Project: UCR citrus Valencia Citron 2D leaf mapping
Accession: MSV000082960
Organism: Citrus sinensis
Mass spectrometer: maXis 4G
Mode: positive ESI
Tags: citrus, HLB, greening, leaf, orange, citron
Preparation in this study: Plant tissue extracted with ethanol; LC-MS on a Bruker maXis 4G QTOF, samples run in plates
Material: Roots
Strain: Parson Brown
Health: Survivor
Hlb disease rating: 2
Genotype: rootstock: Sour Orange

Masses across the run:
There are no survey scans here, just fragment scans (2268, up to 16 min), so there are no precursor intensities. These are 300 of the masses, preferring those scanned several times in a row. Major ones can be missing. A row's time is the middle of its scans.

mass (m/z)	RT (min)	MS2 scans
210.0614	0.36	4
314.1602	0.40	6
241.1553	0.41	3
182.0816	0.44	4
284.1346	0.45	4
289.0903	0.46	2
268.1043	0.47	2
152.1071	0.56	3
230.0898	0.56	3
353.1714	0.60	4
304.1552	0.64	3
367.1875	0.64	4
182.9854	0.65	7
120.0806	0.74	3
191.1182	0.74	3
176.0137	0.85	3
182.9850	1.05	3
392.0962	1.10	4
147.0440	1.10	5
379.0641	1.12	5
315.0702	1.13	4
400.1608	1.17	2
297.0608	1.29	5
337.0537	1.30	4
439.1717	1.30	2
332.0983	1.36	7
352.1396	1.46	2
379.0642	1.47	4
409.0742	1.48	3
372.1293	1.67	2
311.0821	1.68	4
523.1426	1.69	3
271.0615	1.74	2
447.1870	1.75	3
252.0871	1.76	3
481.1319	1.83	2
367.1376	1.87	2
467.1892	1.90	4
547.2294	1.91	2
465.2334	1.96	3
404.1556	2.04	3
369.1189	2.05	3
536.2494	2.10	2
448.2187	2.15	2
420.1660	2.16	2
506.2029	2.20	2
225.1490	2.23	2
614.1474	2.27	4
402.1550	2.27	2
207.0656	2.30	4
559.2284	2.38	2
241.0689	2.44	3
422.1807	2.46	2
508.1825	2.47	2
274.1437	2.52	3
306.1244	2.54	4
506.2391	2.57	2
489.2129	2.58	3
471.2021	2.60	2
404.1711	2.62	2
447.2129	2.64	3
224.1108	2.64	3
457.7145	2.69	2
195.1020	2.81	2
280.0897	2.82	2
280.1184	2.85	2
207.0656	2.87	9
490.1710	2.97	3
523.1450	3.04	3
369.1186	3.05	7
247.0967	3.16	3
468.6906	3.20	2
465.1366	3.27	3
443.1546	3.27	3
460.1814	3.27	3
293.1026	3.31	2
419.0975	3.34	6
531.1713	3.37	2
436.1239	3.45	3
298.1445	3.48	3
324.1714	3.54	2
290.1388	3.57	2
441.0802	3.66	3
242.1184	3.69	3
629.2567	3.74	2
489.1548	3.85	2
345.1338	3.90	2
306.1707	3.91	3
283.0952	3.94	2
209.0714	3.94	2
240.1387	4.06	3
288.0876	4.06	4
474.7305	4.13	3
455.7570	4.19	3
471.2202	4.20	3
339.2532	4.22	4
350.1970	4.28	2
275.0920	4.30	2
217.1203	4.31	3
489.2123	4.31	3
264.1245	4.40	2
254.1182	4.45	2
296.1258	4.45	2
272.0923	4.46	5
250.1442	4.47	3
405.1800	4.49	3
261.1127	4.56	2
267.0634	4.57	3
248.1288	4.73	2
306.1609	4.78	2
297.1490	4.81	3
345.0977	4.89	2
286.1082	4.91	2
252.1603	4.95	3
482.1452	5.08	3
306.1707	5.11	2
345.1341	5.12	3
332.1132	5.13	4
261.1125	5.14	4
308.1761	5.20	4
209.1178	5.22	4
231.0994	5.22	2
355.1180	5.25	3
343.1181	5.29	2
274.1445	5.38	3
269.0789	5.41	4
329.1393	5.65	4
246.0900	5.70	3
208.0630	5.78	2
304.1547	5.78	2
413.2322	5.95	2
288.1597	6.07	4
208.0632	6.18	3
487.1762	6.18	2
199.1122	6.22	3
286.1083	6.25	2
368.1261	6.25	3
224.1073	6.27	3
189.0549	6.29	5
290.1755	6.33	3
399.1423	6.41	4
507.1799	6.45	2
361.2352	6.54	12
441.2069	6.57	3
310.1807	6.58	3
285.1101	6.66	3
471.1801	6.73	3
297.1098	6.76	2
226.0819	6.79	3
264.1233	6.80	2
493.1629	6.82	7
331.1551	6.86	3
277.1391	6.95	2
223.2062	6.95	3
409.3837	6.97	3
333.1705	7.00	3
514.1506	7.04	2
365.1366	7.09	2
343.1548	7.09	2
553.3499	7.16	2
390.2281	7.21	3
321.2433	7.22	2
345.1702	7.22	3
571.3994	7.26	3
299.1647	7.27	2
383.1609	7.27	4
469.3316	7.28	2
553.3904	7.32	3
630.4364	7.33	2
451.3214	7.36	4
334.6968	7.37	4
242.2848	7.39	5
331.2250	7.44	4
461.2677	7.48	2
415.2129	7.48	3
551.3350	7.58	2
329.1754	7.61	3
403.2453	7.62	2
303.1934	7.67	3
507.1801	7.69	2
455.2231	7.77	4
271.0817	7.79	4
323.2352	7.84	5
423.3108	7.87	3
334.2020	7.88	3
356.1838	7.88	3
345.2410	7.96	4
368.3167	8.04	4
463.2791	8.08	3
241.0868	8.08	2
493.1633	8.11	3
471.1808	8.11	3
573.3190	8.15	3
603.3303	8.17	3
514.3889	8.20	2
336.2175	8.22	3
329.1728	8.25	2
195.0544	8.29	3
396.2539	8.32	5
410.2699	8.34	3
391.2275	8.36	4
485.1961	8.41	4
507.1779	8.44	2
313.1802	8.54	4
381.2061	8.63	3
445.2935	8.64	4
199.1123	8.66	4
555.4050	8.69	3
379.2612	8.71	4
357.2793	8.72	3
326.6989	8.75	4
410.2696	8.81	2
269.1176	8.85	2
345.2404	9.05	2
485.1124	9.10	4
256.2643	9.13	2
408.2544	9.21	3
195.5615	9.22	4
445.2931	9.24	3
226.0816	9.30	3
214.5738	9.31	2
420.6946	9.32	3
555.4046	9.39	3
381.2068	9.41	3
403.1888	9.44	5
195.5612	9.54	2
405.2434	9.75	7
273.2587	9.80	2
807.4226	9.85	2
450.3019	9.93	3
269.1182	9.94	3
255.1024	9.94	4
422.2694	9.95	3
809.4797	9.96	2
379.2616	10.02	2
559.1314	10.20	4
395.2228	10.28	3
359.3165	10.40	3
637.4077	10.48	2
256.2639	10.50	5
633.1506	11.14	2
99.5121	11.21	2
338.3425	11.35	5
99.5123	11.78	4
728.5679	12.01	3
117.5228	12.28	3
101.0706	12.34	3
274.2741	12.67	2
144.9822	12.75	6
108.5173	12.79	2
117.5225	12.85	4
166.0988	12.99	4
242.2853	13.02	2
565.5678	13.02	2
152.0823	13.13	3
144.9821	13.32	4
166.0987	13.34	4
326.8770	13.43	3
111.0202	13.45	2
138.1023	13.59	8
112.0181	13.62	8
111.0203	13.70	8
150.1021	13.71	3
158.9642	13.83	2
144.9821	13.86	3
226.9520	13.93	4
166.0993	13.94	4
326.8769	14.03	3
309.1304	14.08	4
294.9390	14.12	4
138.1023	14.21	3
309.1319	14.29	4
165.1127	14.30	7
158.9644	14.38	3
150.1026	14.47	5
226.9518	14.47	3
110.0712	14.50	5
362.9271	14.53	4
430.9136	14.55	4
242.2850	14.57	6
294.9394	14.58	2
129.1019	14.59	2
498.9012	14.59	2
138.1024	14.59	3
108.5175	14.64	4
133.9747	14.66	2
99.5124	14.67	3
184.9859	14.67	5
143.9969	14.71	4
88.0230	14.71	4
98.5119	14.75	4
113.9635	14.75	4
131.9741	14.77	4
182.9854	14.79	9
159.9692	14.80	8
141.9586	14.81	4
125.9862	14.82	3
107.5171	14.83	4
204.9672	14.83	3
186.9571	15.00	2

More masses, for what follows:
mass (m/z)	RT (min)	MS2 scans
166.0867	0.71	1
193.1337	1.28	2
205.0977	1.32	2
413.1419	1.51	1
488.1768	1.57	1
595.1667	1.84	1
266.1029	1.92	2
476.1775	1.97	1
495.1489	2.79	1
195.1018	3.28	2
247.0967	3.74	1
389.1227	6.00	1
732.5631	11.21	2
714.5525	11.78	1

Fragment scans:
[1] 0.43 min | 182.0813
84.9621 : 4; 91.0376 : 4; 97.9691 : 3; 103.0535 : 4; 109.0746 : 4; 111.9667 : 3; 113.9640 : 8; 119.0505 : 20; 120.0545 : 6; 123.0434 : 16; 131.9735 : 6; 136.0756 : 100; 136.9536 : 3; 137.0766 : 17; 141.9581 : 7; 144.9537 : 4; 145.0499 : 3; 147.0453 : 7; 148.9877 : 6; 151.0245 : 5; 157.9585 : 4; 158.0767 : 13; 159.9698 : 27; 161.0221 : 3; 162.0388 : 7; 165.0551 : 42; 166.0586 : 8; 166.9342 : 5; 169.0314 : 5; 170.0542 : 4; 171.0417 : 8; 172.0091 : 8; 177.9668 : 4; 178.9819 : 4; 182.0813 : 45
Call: [M+H]+ of C9H11NO3, probably Tyrosine, NC(Cc1ccc(O)cc1)C(=O)O. (p = 0.77). Class: Carboxylic acids and derivatives. A better scan would help confirm this.
Fragment ions:
- 182.0813 = C9H12NO3+ precursor
- 165.0551 = C9H9O3+ (loss of NH3)
- 136.0756 = C8H10NO+ tyrosine immonium
- 123.0434 = C7H7O2+ (loss of C2H5NO)
- 103.0535 = C8H7+ (loss of CH5NO3)
Chance of each structure for C9H11NO3 [M+H]+:
- Tyrosine, NC(Cc1ccc(O)cc1)C(=O)O: 0.77
- none of these: 0.23

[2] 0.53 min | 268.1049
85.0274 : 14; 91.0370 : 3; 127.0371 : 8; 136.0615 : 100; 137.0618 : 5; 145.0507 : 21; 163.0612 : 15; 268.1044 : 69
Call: Tentatively Adenosine, Nc1ncnc2c1ncn2C1OC(CO)C(O)C1O (C10H13N5O4, [M+H]+). (p = 0.51).
Fragment ions:
- 268.1044 = C10H14N5O4+ precursor
- 163.0612 = C7H7N4O+
- 145.0507 = C7H5N4+
- 136.0615 = C5H6N5+
Chance of each structure for C10H13N5O4 [M+H]+:
- Adenosine, Nc1ncnc2c1ncn2C1OC(CO)C(O)C1O: 0.51
- none of these: 0.49

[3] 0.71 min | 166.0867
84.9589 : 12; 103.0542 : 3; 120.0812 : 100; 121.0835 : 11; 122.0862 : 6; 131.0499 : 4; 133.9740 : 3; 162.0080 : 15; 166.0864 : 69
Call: C9H11NO2, seen as [M+H]+; assigned to Phenylalanine, NC(Cc1ccccc1)C(=O)O. (p = 0.92). Class: Carboxylic acids and derivatives. A better scan would help confirm this.
Fragment ions:
- 166.0864 = C9H12NO2+ precursor
- 131.0499 = C9H7O+ (loss of H2O + NH3)
- 120.0812 = C8H10N+ phenylalanine immonium
Chance of each structure for C9H11NO2 [M+H]+:
- Phenylalanine, NC(Cc1ccccc1)C(=O)O: 0.92
- none of these: 0.08

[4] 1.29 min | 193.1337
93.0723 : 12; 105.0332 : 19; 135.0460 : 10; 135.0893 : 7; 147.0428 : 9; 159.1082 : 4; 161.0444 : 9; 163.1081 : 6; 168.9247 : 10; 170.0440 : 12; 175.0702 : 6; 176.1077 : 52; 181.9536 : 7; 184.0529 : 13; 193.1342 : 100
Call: [M+H]+ of C11H16N2O, probably Aminobutyl benzamide, NCCCCNC(=O)c1ccccc1.

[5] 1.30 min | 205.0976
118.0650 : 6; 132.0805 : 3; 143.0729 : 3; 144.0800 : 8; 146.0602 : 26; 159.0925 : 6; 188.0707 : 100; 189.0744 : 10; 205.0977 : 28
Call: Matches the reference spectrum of Tryptophan. Formula C11H12N2O2, ion [M+H]+, structure c12ccccc1[nH]cc2CC(N)C(=O)O. The isomer O=C(O)CNCc1c[nH]c2ccccc12 fits about as well. Belongs to Organoheterocyclic compounds / Indoles and derivatives.
Fragment ions:
- 205.0977 = C11H13N2O2+ precursor
- 188.0707 = C11H10NO2+ (loss of NH3)
- 159.0925 = C10H11N2+ (loss of CH2O2)
- 146.0602 = C9H8NO+ (loss of C2H5NO)
- 144.0800 = C10H10N+ (loss of CH3NO2)
- 132.0805 = C9H10N+ (loss of C2H3NO2)
- 118.0650 = C8H8N+ (loss of C3H5NO2)

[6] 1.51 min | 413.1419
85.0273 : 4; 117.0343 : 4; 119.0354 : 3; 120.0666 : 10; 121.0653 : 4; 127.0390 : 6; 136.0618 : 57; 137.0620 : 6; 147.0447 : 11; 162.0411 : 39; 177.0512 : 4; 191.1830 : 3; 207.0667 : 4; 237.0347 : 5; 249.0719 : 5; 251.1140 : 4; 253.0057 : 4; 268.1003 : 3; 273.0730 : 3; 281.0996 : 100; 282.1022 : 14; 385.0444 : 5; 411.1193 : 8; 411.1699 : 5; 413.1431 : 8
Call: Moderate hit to N6-Threonylcarbamoyladenosine, CC(O)C(NC(=O)Nc1ncnc2c1ncn2C1OC(CO)C(O)C1O)C(=O)O; C15H20N6O8 as [M+H]+. The formula is firmer than the structure. Belongs to Nucleosides, nucleotides, and analogues / Purine nucleosides.
Fragment ions:
- 413.1431 = C15H21N6O8+ precursor
- 281.0996 = C10H13N6O4+
- 162.0411 = C6H4N5O+
- 136.0618 = C5H6N5+

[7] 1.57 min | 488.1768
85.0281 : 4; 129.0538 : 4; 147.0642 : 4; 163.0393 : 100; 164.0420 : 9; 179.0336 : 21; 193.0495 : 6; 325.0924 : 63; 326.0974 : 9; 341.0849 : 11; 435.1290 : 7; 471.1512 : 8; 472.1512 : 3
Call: Tentatively CC1OC(OCC2OC(Oc3ccc4ccc(=O)oc4c3)C(O)C(O)C2O)C(O)C(O)C1O or a related isomer (C21H26O12, [M+NH4]+). (p = 0.52). Class: Coumarins and derivatives.
Fragment ions:
- 471.1512 = C21H27O12+ (loss of NH3)
- 435.1290 = C21H23O10+ (loss of 2 H2O + NH3)
- 325.0924 = C15H17O8+
- 193.0495 = C10H9O4+
- 179.0336 = C9H7O4+
- 163.0393 = C9H7O3+
- 129.0538 = C6H9O3+
- 85.0281 = C4H5O2+

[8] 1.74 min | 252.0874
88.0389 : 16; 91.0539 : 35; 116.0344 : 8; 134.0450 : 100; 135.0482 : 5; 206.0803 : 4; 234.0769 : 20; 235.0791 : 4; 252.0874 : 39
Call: Phenylacetylaspartic acid, C12H13NO5, [M+H]+, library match (level 2). SMILES O=C(O)CC(NC(=O)Cc1ccccc1)C(=O)O. Compound class: Organic acids and derivatives / Carboxylic acids and derivatives.
Fragment ions:
- 252.0874 = C12H14NO5+ precursor
- 234.0769 = C12H12NO4+ (loss of H2O)
- 206.0803 = C11H12NO3+ (loss of CH2O2)
- 134.0450 = C4H8NO4+
- 116.0344 = C4H6NO3+
- 91.0539 = C7H7+ benzyl/tropylium
- 88.0389 = C3H6NO2+

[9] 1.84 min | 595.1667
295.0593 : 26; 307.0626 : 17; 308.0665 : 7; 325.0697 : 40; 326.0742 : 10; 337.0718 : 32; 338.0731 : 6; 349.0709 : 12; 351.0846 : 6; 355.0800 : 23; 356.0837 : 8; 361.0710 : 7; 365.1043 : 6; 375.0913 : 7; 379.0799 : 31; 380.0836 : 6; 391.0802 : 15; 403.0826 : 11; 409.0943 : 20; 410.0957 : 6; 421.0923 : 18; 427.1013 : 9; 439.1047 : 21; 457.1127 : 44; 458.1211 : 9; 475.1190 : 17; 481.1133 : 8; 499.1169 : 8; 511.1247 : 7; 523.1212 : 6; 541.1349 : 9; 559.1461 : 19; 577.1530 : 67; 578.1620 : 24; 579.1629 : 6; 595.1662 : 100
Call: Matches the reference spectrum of Vicenin 2. Formula C27H30O15, ion [M+H]+, structure O=c1cc(-c2ccc(O)cc2)oc2c(C3OC(CO)C(O)C(O)C3O)c(O)c(C3OC(CO)C(O)C(O)C3O)c(O)c12. The spectrum does not separate it from 5,7-dihydroxy-3-(4-hydroxyphenyl)-6,8-bis[3,4,5-trihydroxy-6-(hydroxymethyl)oxan-2-yl]chromen-4-one (O=c1c(-c2ccc(O)cc2)coc2c(C3OC(CO)C(O)C(O)C3O)c(O)c(C3OC(CO)C(O)C(O)C3O)c(O)c12). (Phenylpropanoids and polyketides > Flavonoids).
Fragment ions:
- 595.1662 = C27H31O15+ precursor
- 578.1620 = C27H30O14+•
- 577.1530 = C27H29O14+ (loss of H2O)
- 559.1461 = C27H27O13+ (loss of 2 H2O)
- 541.1349 = C27H25O12+ (loss of 3 H2O)
- 523.1212 = C27H23O11+
- 511.1247 = C26H23O11+
- 481.1133 = C25H21O10+
- 458.1211 = C23H22O10+•
- 457.1127 = C23H21O10+
- 427.1013 = C22H19O9+
- 375.0913 = C15H19O11+
- 355.0800 = C19H15O7+
- 337.0718 = C19H13O6+
- 325.0697 = C18H13O6+
- 295.0593 = C17H11O5+

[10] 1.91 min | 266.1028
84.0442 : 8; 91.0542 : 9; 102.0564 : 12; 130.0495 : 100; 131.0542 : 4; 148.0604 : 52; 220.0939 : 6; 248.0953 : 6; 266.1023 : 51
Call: [M+H]+, C13H15NO5, O=C(O)CCC(NC(=O)Cc1ccccc1)C(=O)O, N-Phenylacetylglutamic acid [level 2]. Belongs to Organic acids and derivatives / Carboxylic acids and derivatives.
Fragment ions:
- 266.1023 = C13H16NO5+ precursor
- 148.0604 = C5H10NO4+
- 130.0495 = C5H8NO3+
- 91.0542 = C7H7+ benzyl/tropylium
- 84.0442 = C4H6NO+

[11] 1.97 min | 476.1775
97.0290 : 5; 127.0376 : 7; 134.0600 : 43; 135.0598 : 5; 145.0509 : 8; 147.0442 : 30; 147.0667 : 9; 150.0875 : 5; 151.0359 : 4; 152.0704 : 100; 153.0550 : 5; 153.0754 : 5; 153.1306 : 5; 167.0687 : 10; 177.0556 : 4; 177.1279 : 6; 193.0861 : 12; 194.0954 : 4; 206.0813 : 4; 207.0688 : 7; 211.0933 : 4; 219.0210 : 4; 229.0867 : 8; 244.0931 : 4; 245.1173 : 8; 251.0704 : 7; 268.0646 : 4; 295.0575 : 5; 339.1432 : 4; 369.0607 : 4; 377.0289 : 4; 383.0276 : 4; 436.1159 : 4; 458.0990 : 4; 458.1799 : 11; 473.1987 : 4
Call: Tentatively NC(=O)C(OC1OC(COC2OC(CO)C(O)C(O)C2O)C(O)C(O)C1O)c1ccccc1 or a related isomer (C20H29NO12, [M+H]+). (p = 0.62).
Fragment ions:
- 251.0704 = C16H11O3+
- 245.1173 = C15H17O3+
- 229.0867 = C14H13O3+
- 193.0861 = C11H13O3+
- 177.1279 = C12H17O+
- 153.0550 = C8H9O3+
- 152.0704 = C8H10NO2+
- 147.0442 = C9H7O2+
- 134.0600 = C8H8NO+
- 97.0290 = C5H5O2+
Chance of each structure for C20H29NO12 [M+H]+:
- NC(=O)C(OC1OC(COC2OC(CO)C(O)C(O)C2O)C(O)C(O)C1O)c1ccccc1: 0.14
- none of these: 0.86

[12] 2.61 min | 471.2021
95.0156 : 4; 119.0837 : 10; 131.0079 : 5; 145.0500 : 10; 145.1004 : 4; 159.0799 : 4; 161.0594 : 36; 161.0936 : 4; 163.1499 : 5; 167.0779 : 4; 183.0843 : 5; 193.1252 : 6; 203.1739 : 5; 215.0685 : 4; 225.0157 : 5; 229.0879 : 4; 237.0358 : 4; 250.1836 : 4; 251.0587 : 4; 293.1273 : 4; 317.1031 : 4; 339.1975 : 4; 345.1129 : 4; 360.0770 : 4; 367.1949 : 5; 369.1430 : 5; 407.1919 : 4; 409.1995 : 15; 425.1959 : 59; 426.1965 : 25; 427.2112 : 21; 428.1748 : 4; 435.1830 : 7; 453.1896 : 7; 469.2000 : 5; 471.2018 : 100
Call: Tentatively Limonin, CC1(C)OC2CC(=O)OCC23C1CC(=O)C1(C)C3CCC2(C)C(c3ccoc3)OC(=O)C3OC321 (C26H30O8, [M+H]+). (p = 0.61). Class: Steroids and steroid derivatives.
Fragment ions:
- 453.1896 = C26H29O7+ (loss of H2O)
- 427.2112 = C25H31O6+ (loss of CO2)
- 425.1959 = C25H29O6+ (loss of CH2O2)
- 409.1995 = C25H29O5+ (loss of CH2O3)
- 317.1031 = C17H17O6+
- 161.0594 = C10H9O2+
- 159.0799 = C11H11O+
- 145.1004 = C11H13+
- 145.0500 = C6H9O4+
Chance of each structure for C26H30O8 [M+H]+:
- Limonin, CC1(C)OC2CC(=O)OCC23C1CC(=O)C1(C)C3CCC2(C)C(c3ccoc3)OC(=O)C3OC321: 0.61
- CC1(C)OC2CCC(=O)OC23C1CC(=O)C1(C)C3CCC2(C)C(c3ccoc3)OC(=O)C3OC321: 0.05
- CC1(C)OC2CC(=O)OCC23C1CC(=O)C1(C)C3CCC2(C)C(c3ccco3)OC(=O)C3OC321: 0.05
- none of these: 0.29

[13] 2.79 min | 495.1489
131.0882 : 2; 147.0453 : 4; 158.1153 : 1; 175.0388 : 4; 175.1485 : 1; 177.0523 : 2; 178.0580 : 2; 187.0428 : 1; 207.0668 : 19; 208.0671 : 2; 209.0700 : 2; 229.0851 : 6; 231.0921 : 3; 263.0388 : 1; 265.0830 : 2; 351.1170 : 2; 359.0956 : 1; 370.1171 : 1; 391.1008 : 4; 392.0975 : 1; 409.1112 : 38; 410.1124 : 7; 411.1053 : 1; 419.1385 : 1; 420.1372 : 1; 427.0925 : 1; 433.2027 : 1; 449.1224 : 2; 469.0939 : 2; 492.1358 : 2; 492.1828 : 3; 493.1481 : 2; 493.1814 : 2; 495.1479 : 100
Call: Tentatively COc1cc(C=CC(=O)OCC2OC(OC(C)(C)C(=O)O)C(O)C(O)C2O)cc(OC)c1O or a related isomer (C21H28O12, [M+Na]+). (p = 0.56). Class: Cinnamic acids and derivatives. A better scan would help confirm this.
Fragment ions:
- 495.1479 = C21H28NaO12+ precursor
- 265.0830 = C15H14NaO3+
- 229.0851 = C14H13O3+
- 177.0523 = C8H10NaO3+
- 175.0388 = C10H7O3+

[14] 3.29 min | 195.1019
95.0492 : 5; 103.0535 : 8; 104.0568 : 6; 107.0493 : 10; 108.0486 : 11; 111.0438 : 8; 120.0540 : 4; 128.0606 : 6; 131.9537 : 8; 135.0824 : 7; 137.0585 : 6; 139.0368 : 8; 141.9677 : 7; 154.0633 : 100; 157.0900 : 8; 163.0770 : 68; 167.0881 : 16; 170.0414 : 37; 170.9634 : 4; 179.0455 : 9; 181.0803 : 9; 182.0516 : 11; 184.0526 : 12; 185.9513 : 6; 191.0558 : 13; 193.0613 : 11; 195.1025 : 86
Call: Tentatively Methoxyeugenol, C=CCc1cc(OC)c(O)c(OC)c1 (C11H14O3, [M+H]+).

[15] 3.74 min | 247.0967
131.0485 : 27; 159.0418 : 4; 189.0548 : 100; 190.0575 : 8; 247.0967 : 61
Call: Tentatively 7-methoxy-8-(3-oxobutyl)chromen-2-one, COc1ccc2ccc(=O)oc2c1CCC(C)=O or a related isomer (C14H14O4, [M+H]+). (p = 0.51).
Fragment ions:
- 247.0967 = C14H15O4+ precursor
- 189.0548 = C11H9O3+ (loss of C3H6O)
- 131.0485 = C9H7O+
Chance of each structure for C14H14O4 [M+H]+:
- 7-methoxy-8-(3-oxobutyl)chromen-2-one, COc1ccc2ccc(=O)oc2c1CCC(C)=O: 0.42
- none of these: 0.58

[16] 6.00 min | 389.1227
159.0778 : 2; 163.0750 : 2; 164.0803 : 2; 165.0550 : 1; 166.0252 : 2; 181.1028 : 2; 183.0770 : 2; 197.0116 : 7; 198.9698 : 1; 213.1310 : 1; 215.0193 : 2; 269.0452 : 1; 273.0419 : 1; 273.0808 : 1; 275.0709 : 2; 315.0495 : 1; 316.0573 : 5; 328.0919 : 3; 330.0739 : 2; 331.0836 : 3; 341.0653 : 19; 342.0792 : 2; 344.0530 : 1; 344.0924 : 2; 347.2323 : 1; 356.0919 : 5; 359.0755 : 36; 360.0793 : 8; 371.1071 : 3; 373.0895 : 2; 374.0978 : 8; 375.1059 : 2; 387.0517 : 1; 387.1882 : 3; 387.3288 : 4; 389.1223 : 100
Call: [M+H]+ of C20H20O8: 5-Demethylnobiletin, COc1ccc(-c2cc(=O)c3c(O)c(OC)c(OC)c(OC)c3o2)cc1OC, or an isomer much like it. (p = 0.95).
Fragment ions:
- 389.1223 = C20H21O8+ precursor
- 375.1059 = C19H19O8+ (loss of CH2)
- 359.0755 = C18H15O8+ (loss of C2H6)
- 341.0653 = C18H13O7+
- 316.0573 = C16H12O7+•
- 275.0709 = C18H11O3+
- 215.0193 = C8H7O7+
- 163.0750 = C10H11O2+
Chance of each structure for C20H20O8 [M+H]+:
- 5-Demethylnobiletin, COc1ccc(-c2cc(=O)c3c(O)c(OC)c(OC)c(OC)c3o2)cc1OC: 0.42
- UNII-8YB4C23QVN, COc1ccc(-c2cc(=O)c3c(OC)c(OC)c(O)c(OC)c3o2)cc1OC: 0.07
- none of these: 0.51

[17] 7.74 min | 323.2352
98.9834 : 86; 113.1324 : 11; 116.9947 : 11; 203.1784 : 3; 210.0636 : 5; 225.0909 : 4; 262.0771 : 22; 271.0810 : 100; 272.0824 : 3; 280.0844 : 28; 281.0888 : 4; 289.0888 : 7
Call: Tentatively Bis(2-ethylhexyl) phosphate, CCCCC(CC)COP(=O)(O)OCC(CC)CCCC (C16H35O4P, [M+H]+). Some main peaks are unassigned, so the spectrum may be mixed.

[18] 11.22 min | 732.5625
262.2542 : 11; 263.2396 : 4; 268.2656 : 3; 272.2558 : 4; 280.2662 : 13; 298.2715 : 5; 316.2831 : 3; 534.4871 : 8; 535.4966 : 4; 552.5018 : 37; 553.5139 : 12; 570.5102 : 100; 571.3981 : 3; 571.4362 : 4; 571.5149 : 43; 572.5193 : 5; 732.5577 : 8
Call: Likely the lipid HexCer 34:1;O4 (C40H77NO10, [M+H]+). A better scan would help confirm this. (p = 0.78).
Fragment ions:
- 732.5577 = C40H78NO10+ precursor
- 570.5102 = C34H68NO5+
- 534.4871 = C34H64NO3+

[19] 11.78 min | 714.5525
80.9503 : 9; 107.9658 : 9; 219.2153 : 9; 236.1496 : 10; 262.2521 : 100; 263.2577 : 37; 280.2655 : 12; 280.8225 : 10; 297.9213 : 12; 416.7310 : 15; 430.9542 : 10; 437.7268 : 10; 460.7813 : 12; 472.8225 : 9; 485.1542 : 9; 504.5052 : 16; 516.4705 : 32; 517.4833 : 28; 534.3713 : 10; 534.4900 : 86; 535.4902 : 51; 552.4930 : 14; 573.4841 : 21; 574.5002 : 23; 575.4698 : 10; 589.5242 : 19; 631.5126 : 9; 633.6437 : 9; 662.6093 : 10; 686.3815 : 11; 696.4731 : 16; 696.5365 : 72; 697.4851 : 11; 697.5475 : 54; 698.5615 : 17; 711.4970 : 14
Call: Likely the lipid HexCer 34:2;O3 (C40H75NO9, [M+H]+).

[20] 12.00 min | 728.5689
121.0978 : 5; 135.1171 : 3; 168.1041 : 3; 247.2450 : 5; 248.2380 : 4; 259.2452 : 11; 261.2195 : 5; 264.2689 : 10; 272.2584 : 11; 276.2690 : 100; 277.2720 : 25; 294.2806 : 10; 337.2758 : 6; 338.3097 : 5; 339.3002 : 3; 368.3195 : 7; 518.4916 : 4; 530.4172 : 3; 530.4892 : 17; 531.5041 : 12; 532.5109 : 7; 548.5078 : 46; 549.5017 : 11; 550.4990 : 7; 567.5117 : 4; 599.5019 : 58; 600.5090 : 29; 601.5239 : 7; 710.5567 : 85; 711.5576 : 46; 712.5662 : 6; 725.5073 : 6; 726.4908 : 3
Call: [M+H]+ of HexCer 35:2;O3, C41H77NO9. (p = 0.94).
Fragment ions:
- 710.5567 = C41H76NO8+ (loss of H2O)
- 600.5090 = C39H68O4+•
- 599.5019 = C39H67O4+
- 567.5117 = C39H67O2+
- 550.4990 = C38H64NO+
- 549.5017 = C39H65O+
- 276.2690 = C19H34N+
- 272.2584 = C16H34NO2+
- 264.2689 = C18H34N+

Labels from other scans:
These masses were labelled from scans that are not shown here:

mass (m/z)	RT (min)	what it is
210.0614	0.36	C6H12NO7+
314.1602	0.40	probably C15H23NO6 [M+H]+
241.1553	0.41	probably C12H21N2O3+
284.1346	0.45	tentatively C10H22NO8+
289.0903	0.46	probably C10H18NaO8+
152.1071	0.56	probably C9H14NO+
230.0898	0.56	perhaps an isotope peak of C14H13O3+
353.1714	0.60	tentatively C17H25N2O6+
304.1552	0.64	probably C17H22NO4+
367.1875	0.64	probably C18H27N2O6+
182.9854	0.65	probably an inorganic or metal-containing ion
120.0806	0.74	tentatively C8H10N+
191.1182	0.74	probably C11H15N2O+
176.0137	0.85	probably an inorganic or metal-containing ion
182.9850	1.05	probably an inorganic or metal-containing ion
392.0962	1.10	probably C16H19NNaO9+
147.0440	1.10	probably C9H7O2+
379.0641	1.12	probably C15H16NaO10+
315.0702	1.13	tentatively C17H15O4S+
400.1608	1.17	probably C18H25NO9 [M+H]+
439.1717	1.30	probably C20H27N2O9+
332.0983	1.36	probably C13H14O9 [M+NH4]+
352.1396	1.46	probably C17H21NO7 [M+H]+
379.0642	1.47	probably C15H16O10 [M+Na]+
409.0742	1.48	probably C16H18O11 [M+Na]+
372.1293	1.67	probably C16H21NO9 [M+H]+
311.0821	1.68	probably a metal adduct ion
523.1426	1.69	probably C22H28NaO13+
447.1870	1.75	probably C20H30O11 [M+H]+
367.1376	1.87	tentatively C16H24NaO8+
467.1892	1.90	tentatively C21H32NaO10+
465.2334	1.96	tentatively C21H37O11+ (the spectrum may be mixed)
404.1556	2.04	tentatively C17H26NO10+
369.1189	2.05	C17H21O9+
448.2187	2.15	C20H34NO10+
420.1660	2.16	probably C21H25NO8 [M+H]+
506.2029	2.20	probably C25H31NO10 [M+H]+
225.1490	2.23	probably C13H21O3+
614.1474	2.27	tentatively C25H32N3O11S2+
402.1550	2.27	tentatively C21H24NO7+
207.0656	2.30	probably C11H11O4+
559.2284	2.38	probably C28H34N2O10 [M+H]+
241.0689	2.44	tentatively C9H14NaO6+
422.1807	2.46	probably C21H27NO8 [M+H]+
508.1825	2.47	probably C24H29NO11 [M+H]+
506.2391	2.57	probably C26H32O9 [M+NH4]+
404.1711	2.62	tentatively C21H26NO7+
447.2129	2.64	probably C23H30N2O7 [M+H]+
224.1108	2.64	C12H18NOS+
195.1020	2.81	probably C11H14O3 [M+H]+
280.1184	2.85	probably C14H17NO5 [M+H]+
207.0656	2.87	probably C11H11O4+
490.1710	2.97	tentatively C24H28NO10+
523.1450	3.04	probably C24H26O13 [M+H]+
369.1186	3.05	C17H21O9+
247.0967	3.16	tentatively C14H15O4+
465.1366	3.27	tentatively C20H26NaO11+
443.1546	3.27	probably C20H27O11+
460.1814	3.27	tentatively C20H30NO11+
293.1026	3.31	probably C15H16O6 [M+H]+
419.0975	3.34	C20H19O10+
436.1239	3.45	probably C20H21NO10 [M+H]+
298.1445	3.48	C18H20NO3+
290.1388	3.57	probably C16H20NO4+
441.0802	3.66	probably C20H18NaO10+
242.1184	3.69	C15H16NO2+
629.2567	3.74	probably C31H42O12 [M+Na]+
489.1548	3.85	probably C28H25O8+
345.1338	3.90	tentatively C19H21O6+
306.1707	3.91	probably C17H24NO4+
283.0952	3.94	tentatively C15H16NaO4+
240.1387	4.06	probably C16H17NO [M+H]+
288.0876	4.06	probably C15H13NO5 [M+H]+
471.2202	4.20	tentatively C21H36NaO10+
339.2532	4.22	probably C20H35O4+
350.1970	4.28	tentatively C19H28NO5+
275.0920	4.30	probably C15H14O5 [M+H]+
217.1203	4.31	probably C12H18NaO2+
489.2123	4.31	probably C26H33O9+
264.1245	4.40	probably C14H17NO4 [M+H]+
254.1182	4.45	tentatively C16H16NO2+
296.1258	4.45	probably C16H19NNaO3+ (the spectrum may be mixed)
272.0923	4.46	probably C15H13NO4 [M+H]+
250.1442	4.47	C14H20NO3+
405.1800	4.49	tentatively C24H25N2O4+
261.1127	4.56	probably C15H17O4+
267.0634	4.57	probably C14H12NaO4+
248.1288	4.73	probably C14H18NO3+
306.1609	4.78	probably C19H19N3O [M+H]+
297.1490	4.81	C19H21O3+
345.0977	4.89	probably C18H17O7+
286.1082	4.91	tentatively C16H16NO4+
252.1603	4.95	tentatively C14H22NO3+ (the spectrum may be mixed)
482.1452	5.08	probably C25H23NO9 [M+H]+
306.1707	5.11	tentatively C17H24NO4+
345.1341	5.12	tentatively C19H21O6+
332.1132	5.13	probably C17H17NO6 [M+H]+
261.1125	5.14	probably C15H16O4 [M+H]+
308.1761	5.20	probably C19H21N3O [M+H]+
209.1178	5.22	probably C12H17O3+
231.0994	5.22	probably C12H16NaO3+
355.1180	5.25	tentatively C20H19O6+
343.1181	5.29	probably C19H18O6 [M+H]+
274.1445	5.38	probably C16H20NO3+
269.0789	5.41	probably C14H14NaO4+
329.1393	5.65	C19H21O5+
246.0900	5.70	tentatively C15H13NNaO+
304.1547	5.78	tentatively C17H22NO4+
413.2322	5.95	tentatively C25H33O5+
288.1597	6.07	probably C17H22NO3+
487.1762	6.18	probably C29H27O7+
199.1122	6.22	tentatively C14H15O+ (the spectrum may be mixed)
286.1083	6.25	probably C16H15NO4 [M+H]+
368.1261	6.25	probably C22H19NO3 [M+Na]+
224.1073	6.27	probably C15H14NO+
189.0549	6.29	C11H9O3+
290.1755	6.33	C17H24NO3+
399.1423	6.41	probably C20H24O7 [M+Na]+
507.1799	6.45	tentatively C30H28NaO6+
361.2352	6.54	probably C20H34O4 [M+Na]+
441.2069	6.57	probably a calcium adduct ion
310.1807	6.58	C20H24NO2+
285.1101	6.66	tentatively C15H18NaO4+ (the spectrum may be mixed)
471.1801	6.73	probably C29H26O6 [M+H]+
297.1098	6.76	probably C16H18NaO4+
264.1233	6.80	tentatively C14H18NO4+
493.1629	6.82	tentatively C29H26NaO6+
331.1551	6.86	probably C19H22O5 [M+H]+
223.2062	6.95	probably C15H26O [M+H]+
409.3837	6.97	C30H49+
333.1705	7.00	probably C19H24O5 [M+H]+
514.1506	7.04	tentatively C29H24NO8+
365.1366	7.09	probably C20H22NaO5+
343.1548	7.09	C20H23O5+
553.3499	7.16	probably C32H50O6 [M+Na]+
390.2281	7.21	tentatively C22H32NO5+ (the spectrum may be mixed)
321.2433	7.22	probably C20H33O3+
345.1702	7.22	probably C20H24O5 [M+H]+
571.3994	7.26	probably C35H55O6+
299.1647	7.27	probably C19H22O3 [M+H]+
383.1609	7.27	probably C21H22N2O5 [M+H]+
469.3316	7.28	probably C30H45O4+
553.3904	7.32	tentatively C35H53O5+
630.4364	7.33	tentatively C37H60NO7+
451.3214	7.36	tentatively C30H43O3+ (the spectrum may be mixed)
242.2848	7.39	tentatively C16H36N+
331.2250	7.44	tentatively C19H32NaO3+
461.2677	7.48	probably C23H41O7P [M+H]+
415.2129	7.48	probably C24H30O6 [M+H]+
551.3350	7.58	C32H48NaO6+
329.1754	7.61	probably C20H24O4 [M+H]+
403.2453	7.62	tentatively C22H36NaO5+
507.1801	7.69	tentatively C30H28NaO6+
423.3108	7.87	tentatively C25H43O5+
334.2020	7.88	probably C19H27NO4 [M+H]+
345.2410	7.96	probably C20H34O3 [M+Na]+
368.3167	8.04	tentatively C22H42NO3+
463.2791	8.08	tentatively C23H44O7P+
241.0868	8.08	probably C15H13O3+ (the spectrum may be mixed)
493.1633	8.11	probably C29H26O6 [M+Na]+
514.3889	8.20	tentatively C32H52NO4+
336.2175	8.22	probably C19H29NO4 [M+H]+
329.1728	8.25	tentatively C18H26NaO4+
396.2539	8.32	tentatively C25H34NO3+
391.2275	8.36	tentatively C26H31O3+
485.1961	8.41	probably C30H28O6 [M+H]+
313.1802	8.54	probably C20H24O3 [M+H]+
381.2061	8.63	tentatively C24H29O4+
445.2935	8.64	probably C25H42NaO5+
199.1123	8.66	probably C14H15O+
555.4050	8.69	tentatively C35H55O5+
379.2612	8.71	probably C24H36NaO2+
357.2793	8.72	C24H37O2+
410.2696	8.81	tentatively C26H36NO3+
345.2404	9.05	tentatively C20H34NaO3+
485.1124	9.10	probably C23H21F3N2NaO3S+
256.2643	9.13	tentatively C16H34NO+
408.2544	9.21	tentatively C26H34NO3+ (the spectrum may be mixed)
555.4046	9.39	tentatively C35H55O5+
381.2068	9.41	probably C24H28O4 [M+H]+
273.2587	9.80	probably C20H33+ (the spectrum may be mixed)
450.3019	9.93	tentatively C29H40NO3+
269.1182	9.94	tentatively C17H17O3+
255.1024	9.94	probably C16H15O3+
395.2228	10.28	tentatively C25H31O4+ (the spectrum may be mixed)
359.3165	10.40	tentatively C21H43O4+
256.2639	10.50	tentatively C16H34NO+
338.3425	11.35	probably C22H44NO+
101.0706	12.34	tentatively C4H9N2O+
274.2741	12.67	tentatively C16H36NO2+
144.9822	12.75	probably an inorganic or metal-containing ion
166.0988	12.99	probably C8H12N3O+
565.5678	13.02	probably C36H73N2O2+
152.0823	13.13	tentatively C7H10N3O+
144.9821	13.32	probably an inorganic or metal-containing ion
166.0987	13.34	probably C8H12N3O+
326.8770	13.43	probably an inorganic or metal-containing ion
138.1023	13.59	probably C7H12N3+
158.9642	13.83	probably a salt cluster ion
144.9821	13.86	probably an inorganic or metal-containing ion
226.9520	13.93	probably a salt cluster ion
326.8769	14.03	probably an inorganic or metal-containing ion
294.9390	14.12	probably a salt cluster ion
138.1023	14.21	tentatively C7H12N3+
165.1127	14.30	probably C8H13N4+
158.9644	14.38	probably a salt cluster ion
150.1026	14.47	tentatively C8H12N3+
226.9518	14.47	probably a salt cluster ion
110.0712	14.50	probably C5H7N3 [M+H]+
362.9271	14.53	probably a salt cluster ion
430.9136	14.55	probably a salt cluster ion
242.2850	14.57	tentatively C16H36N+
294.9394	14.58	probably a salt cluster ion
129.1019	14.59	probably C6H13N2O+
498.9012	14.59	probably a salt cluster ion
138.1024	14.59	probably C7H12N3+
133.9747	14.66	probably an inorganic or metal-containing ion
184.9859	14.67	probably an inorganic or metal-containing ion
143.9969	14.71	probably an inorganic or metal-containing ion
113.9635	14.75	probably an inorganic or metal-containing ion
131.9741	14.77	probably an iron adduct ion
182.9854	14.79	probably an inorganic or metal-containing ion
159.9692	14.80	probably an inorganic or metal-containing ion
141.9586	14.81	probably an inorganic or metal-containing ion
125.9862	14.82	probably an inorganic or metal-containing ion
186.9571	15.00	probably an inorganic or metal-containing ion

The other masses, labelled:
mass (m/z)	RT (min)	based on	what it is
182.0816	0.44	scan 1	likely Tyrosine, C9H11NO3 [M+H]+
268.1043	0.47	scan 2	tentatively Adenosine, C10H13N5O4 [M+H]+
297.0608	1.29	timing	probably [M+H-H2O]+ of the molecule that gives 332.0983 (C13H14O9)
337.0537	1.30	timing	probably [M+Na]+ of the molecule that gives 332.0983 (C13H14O9)
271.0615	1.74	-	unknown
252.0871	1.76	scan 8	putatively Phenylacetylaspartic acid, C12H13NO5 [M+H]+
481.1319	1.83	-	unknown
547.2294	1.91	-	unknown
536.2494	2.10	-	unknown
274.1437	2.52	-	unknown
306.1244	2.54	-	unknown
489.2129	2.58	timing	probably [M+H]+ of the molecule that gives 506.2391 (C26H32O9)
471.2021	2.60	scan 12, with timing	tentatively Limonin, C26H30O8 [M+H]+, though it may just be [M+H-H2O]+ of the molecule that gives 506.2391 (C26H32O9)
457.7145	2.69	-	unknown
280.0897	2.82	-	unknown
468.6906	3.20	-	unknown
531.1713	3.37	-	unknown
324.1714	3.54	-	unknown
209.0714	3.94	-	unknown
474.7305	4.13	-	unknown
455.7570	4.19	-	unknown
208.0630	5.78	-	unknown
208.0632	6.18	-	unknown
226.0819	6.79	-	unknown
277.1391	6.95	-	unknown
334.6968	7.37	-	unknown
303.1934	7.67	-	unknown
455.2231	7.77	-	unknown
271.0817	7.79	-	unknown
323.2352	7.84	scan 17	tentatively Bis(2-ethylhexyl) phosphate, C16H35O4P [M+H]+ (the spectrum may be mixed), usually a lab contaminant
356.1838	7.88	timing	probably [M+Na]+ of the molecule that gives 334.2020 (C19H27NO4)
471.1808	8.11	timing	probably [M+H]+ of the molecule that gives 493.1633 (C29H26O6)
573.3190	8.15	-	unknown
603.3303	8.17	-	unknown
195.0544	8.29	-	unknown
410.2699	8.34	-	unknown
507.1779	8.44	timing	probably [M+Na]+ of the molecule that gives 485.1961 (C30H28O6)
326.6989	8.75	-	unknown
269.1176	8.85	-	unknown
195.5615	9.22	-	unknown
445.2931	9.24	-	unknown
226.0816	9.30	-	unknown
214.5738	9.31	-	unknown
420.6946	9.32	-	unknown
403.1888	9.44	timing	probably [M+Na]+ of the molecule that gives 381.2068 (C24H28O4)
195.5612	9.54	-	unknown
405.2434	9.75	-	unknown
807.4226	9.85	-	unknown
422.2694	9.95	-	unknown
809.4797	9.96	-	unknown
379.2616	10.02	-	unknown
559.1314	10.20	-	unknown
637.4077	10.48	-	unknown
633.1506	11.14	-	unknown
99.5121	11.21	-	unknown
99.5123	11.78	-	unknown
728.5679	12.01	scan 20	HexCer 35:2;O3, C41H77NO9 [M+H]+
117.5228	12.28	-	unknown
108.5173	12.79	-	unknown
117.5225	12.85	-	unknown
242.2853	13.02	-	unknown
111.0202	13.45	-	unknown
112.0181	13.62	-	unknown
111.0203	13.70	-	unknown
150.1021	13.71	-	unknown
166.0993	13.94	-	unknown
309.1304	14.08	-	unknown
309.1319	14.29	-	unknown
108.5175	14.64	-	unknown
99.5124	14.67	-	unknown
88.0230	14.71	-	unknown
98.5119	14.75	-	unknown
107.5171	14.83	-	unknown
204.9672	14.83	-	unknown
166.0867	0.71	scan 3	likely Phenylalanine, C9H11NO2 [M+H]+
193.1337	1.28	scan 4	likely Aminobutyl benzamide, C11H16N2O [M+H]+
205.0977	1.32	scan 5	putatively Tryptophan or an isomer, C11H12N2O2 [M+H]+
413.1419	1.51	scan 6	tentatively N6-Threonylcarbamoyladenosine or an isomer, C15H20N6O8 [M+H]+
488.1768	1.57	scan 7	tentatively CC1OC(OCC2OC(Oc3ccc4ccc(=O)oc4c3)C(O)C(O)C2O)C(O)C(O)C1O or an isomer, C21H26O12 [M+NH4]+
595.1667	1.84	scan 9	putatively Vicenin 2 or an isomer, C27H30O15 [M+H]+
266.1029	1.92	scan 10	putatively N-Phenylacetylglutamic acid, C13H15NO5 [M+H]+
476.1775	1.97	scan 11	tentatively NC(=O)C(OC1OC(COC2OC(CO)C(O)C(O)C2O)C(O)C(O)C1O)c1ccccc1 or an isomer, C20H29NO12 [M+H]+
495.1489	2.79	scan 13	tentatively COc1cc(C=CC(=O)OCC2OC(OC(C)(C)C(=O)O)C(O)C(O)C2O)cc(OC)c1O or an isomer, C21H28O12 [M+Na]+
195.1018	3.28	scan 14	tentatively Methoxyeugenol, C11H14O3 [M+H]+
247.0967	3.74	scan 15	tentatively 7-methoxy-8-(3-oxobutyl)chromen-2-one or an isomer, C14H14O4 [M+H]+
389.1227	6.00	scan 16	5-Demethylnobiletin or an isomer, C20H20O8 [M+H]+
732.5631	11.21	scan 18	likely HexCer 34:1;O4, C40H77NO10 [M+H]+
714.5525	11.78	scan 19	likely HexCer 34:2;O3, C40H75NO9 [M+H]+

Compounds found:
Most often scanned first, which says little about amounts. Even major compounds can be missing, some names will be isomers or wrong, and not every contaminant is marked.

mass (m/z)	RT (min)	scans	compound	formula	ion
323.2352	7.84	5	tentatively Bis(2-ethylhexyl) phosphate (the spectrum may be mixed), usually a lab contaminant	C16H35O4P	[M+H]+
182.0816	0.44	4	likely Tyrosine	C9H11NO3	[M+H]+
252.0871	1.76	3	putatively Phenylacetylaspartic acid	C12H13NO5	[M+H]+
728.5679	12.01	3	HexCer 35:2;O3	C41H77NO9	[M+H]+
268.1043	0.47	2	tentatively Adenosine	C10H13N5O4	[M+H]+
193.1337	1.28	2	likely Aminobutyl benzamide	C11H16N2O	[M+H]+
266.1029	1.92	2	putatively N-Phenylacetylglutamic acid	C13H15NO5	[M+H]+
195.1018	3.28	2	tentatively Methoxyeugenol	C11H14O3	[M+H]+
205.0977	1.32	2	putatively Tryptophan or an isomer	C11H12N2O2	[M+H]+
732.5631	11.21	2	likely HexCer 34:1;O4	C40H77NO10	[M+H]+
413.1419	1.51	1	tentatively N6-Threonylcarbamoyladenosine or an isomer	C15H20N6O8	[M+H]+
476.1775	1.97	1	tentatively NC(=O)C(OC1OC(COC2OC(CO)C(O)C(O)C2O)C(O)C(O)C1O)c1ccccc1 or an isomer	C20H29NO12	[M+H]+
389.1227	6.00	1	5-Demethylnobiletin or an isomer	C20H20O8	[M+H]+
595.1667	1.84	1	putatively Vicenin 2 or an isomer	C27H30O15	[M+H]+
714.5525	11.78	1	likely HexCer 34:2;O3	C40H75NO9	[M+H]+
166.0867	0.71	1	likely Phenylalanine	C9H11NO2	[M+H]+
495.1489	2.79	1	tentatively COc1cc(C=CC(=O)OCC2OC(OC(C)(C)C(=O)O)C(O)C(O)C2O)cc(OC)c1O or an isomer	C21H28O12	[M+Na]+
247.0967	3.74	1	tentatively 7-methoxy-8-(3-oxobutyl)chromen-2-one or an isomer	C14H14O4	[M+H]+
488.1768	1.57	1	tentatively CC1OC(OCC2OC(Oc3ccc4ccc(=O)oc4c3)C(O)C(O)C2O)C(O)C(O)C1O or an isomer	C21H26O12	[M+NH4]+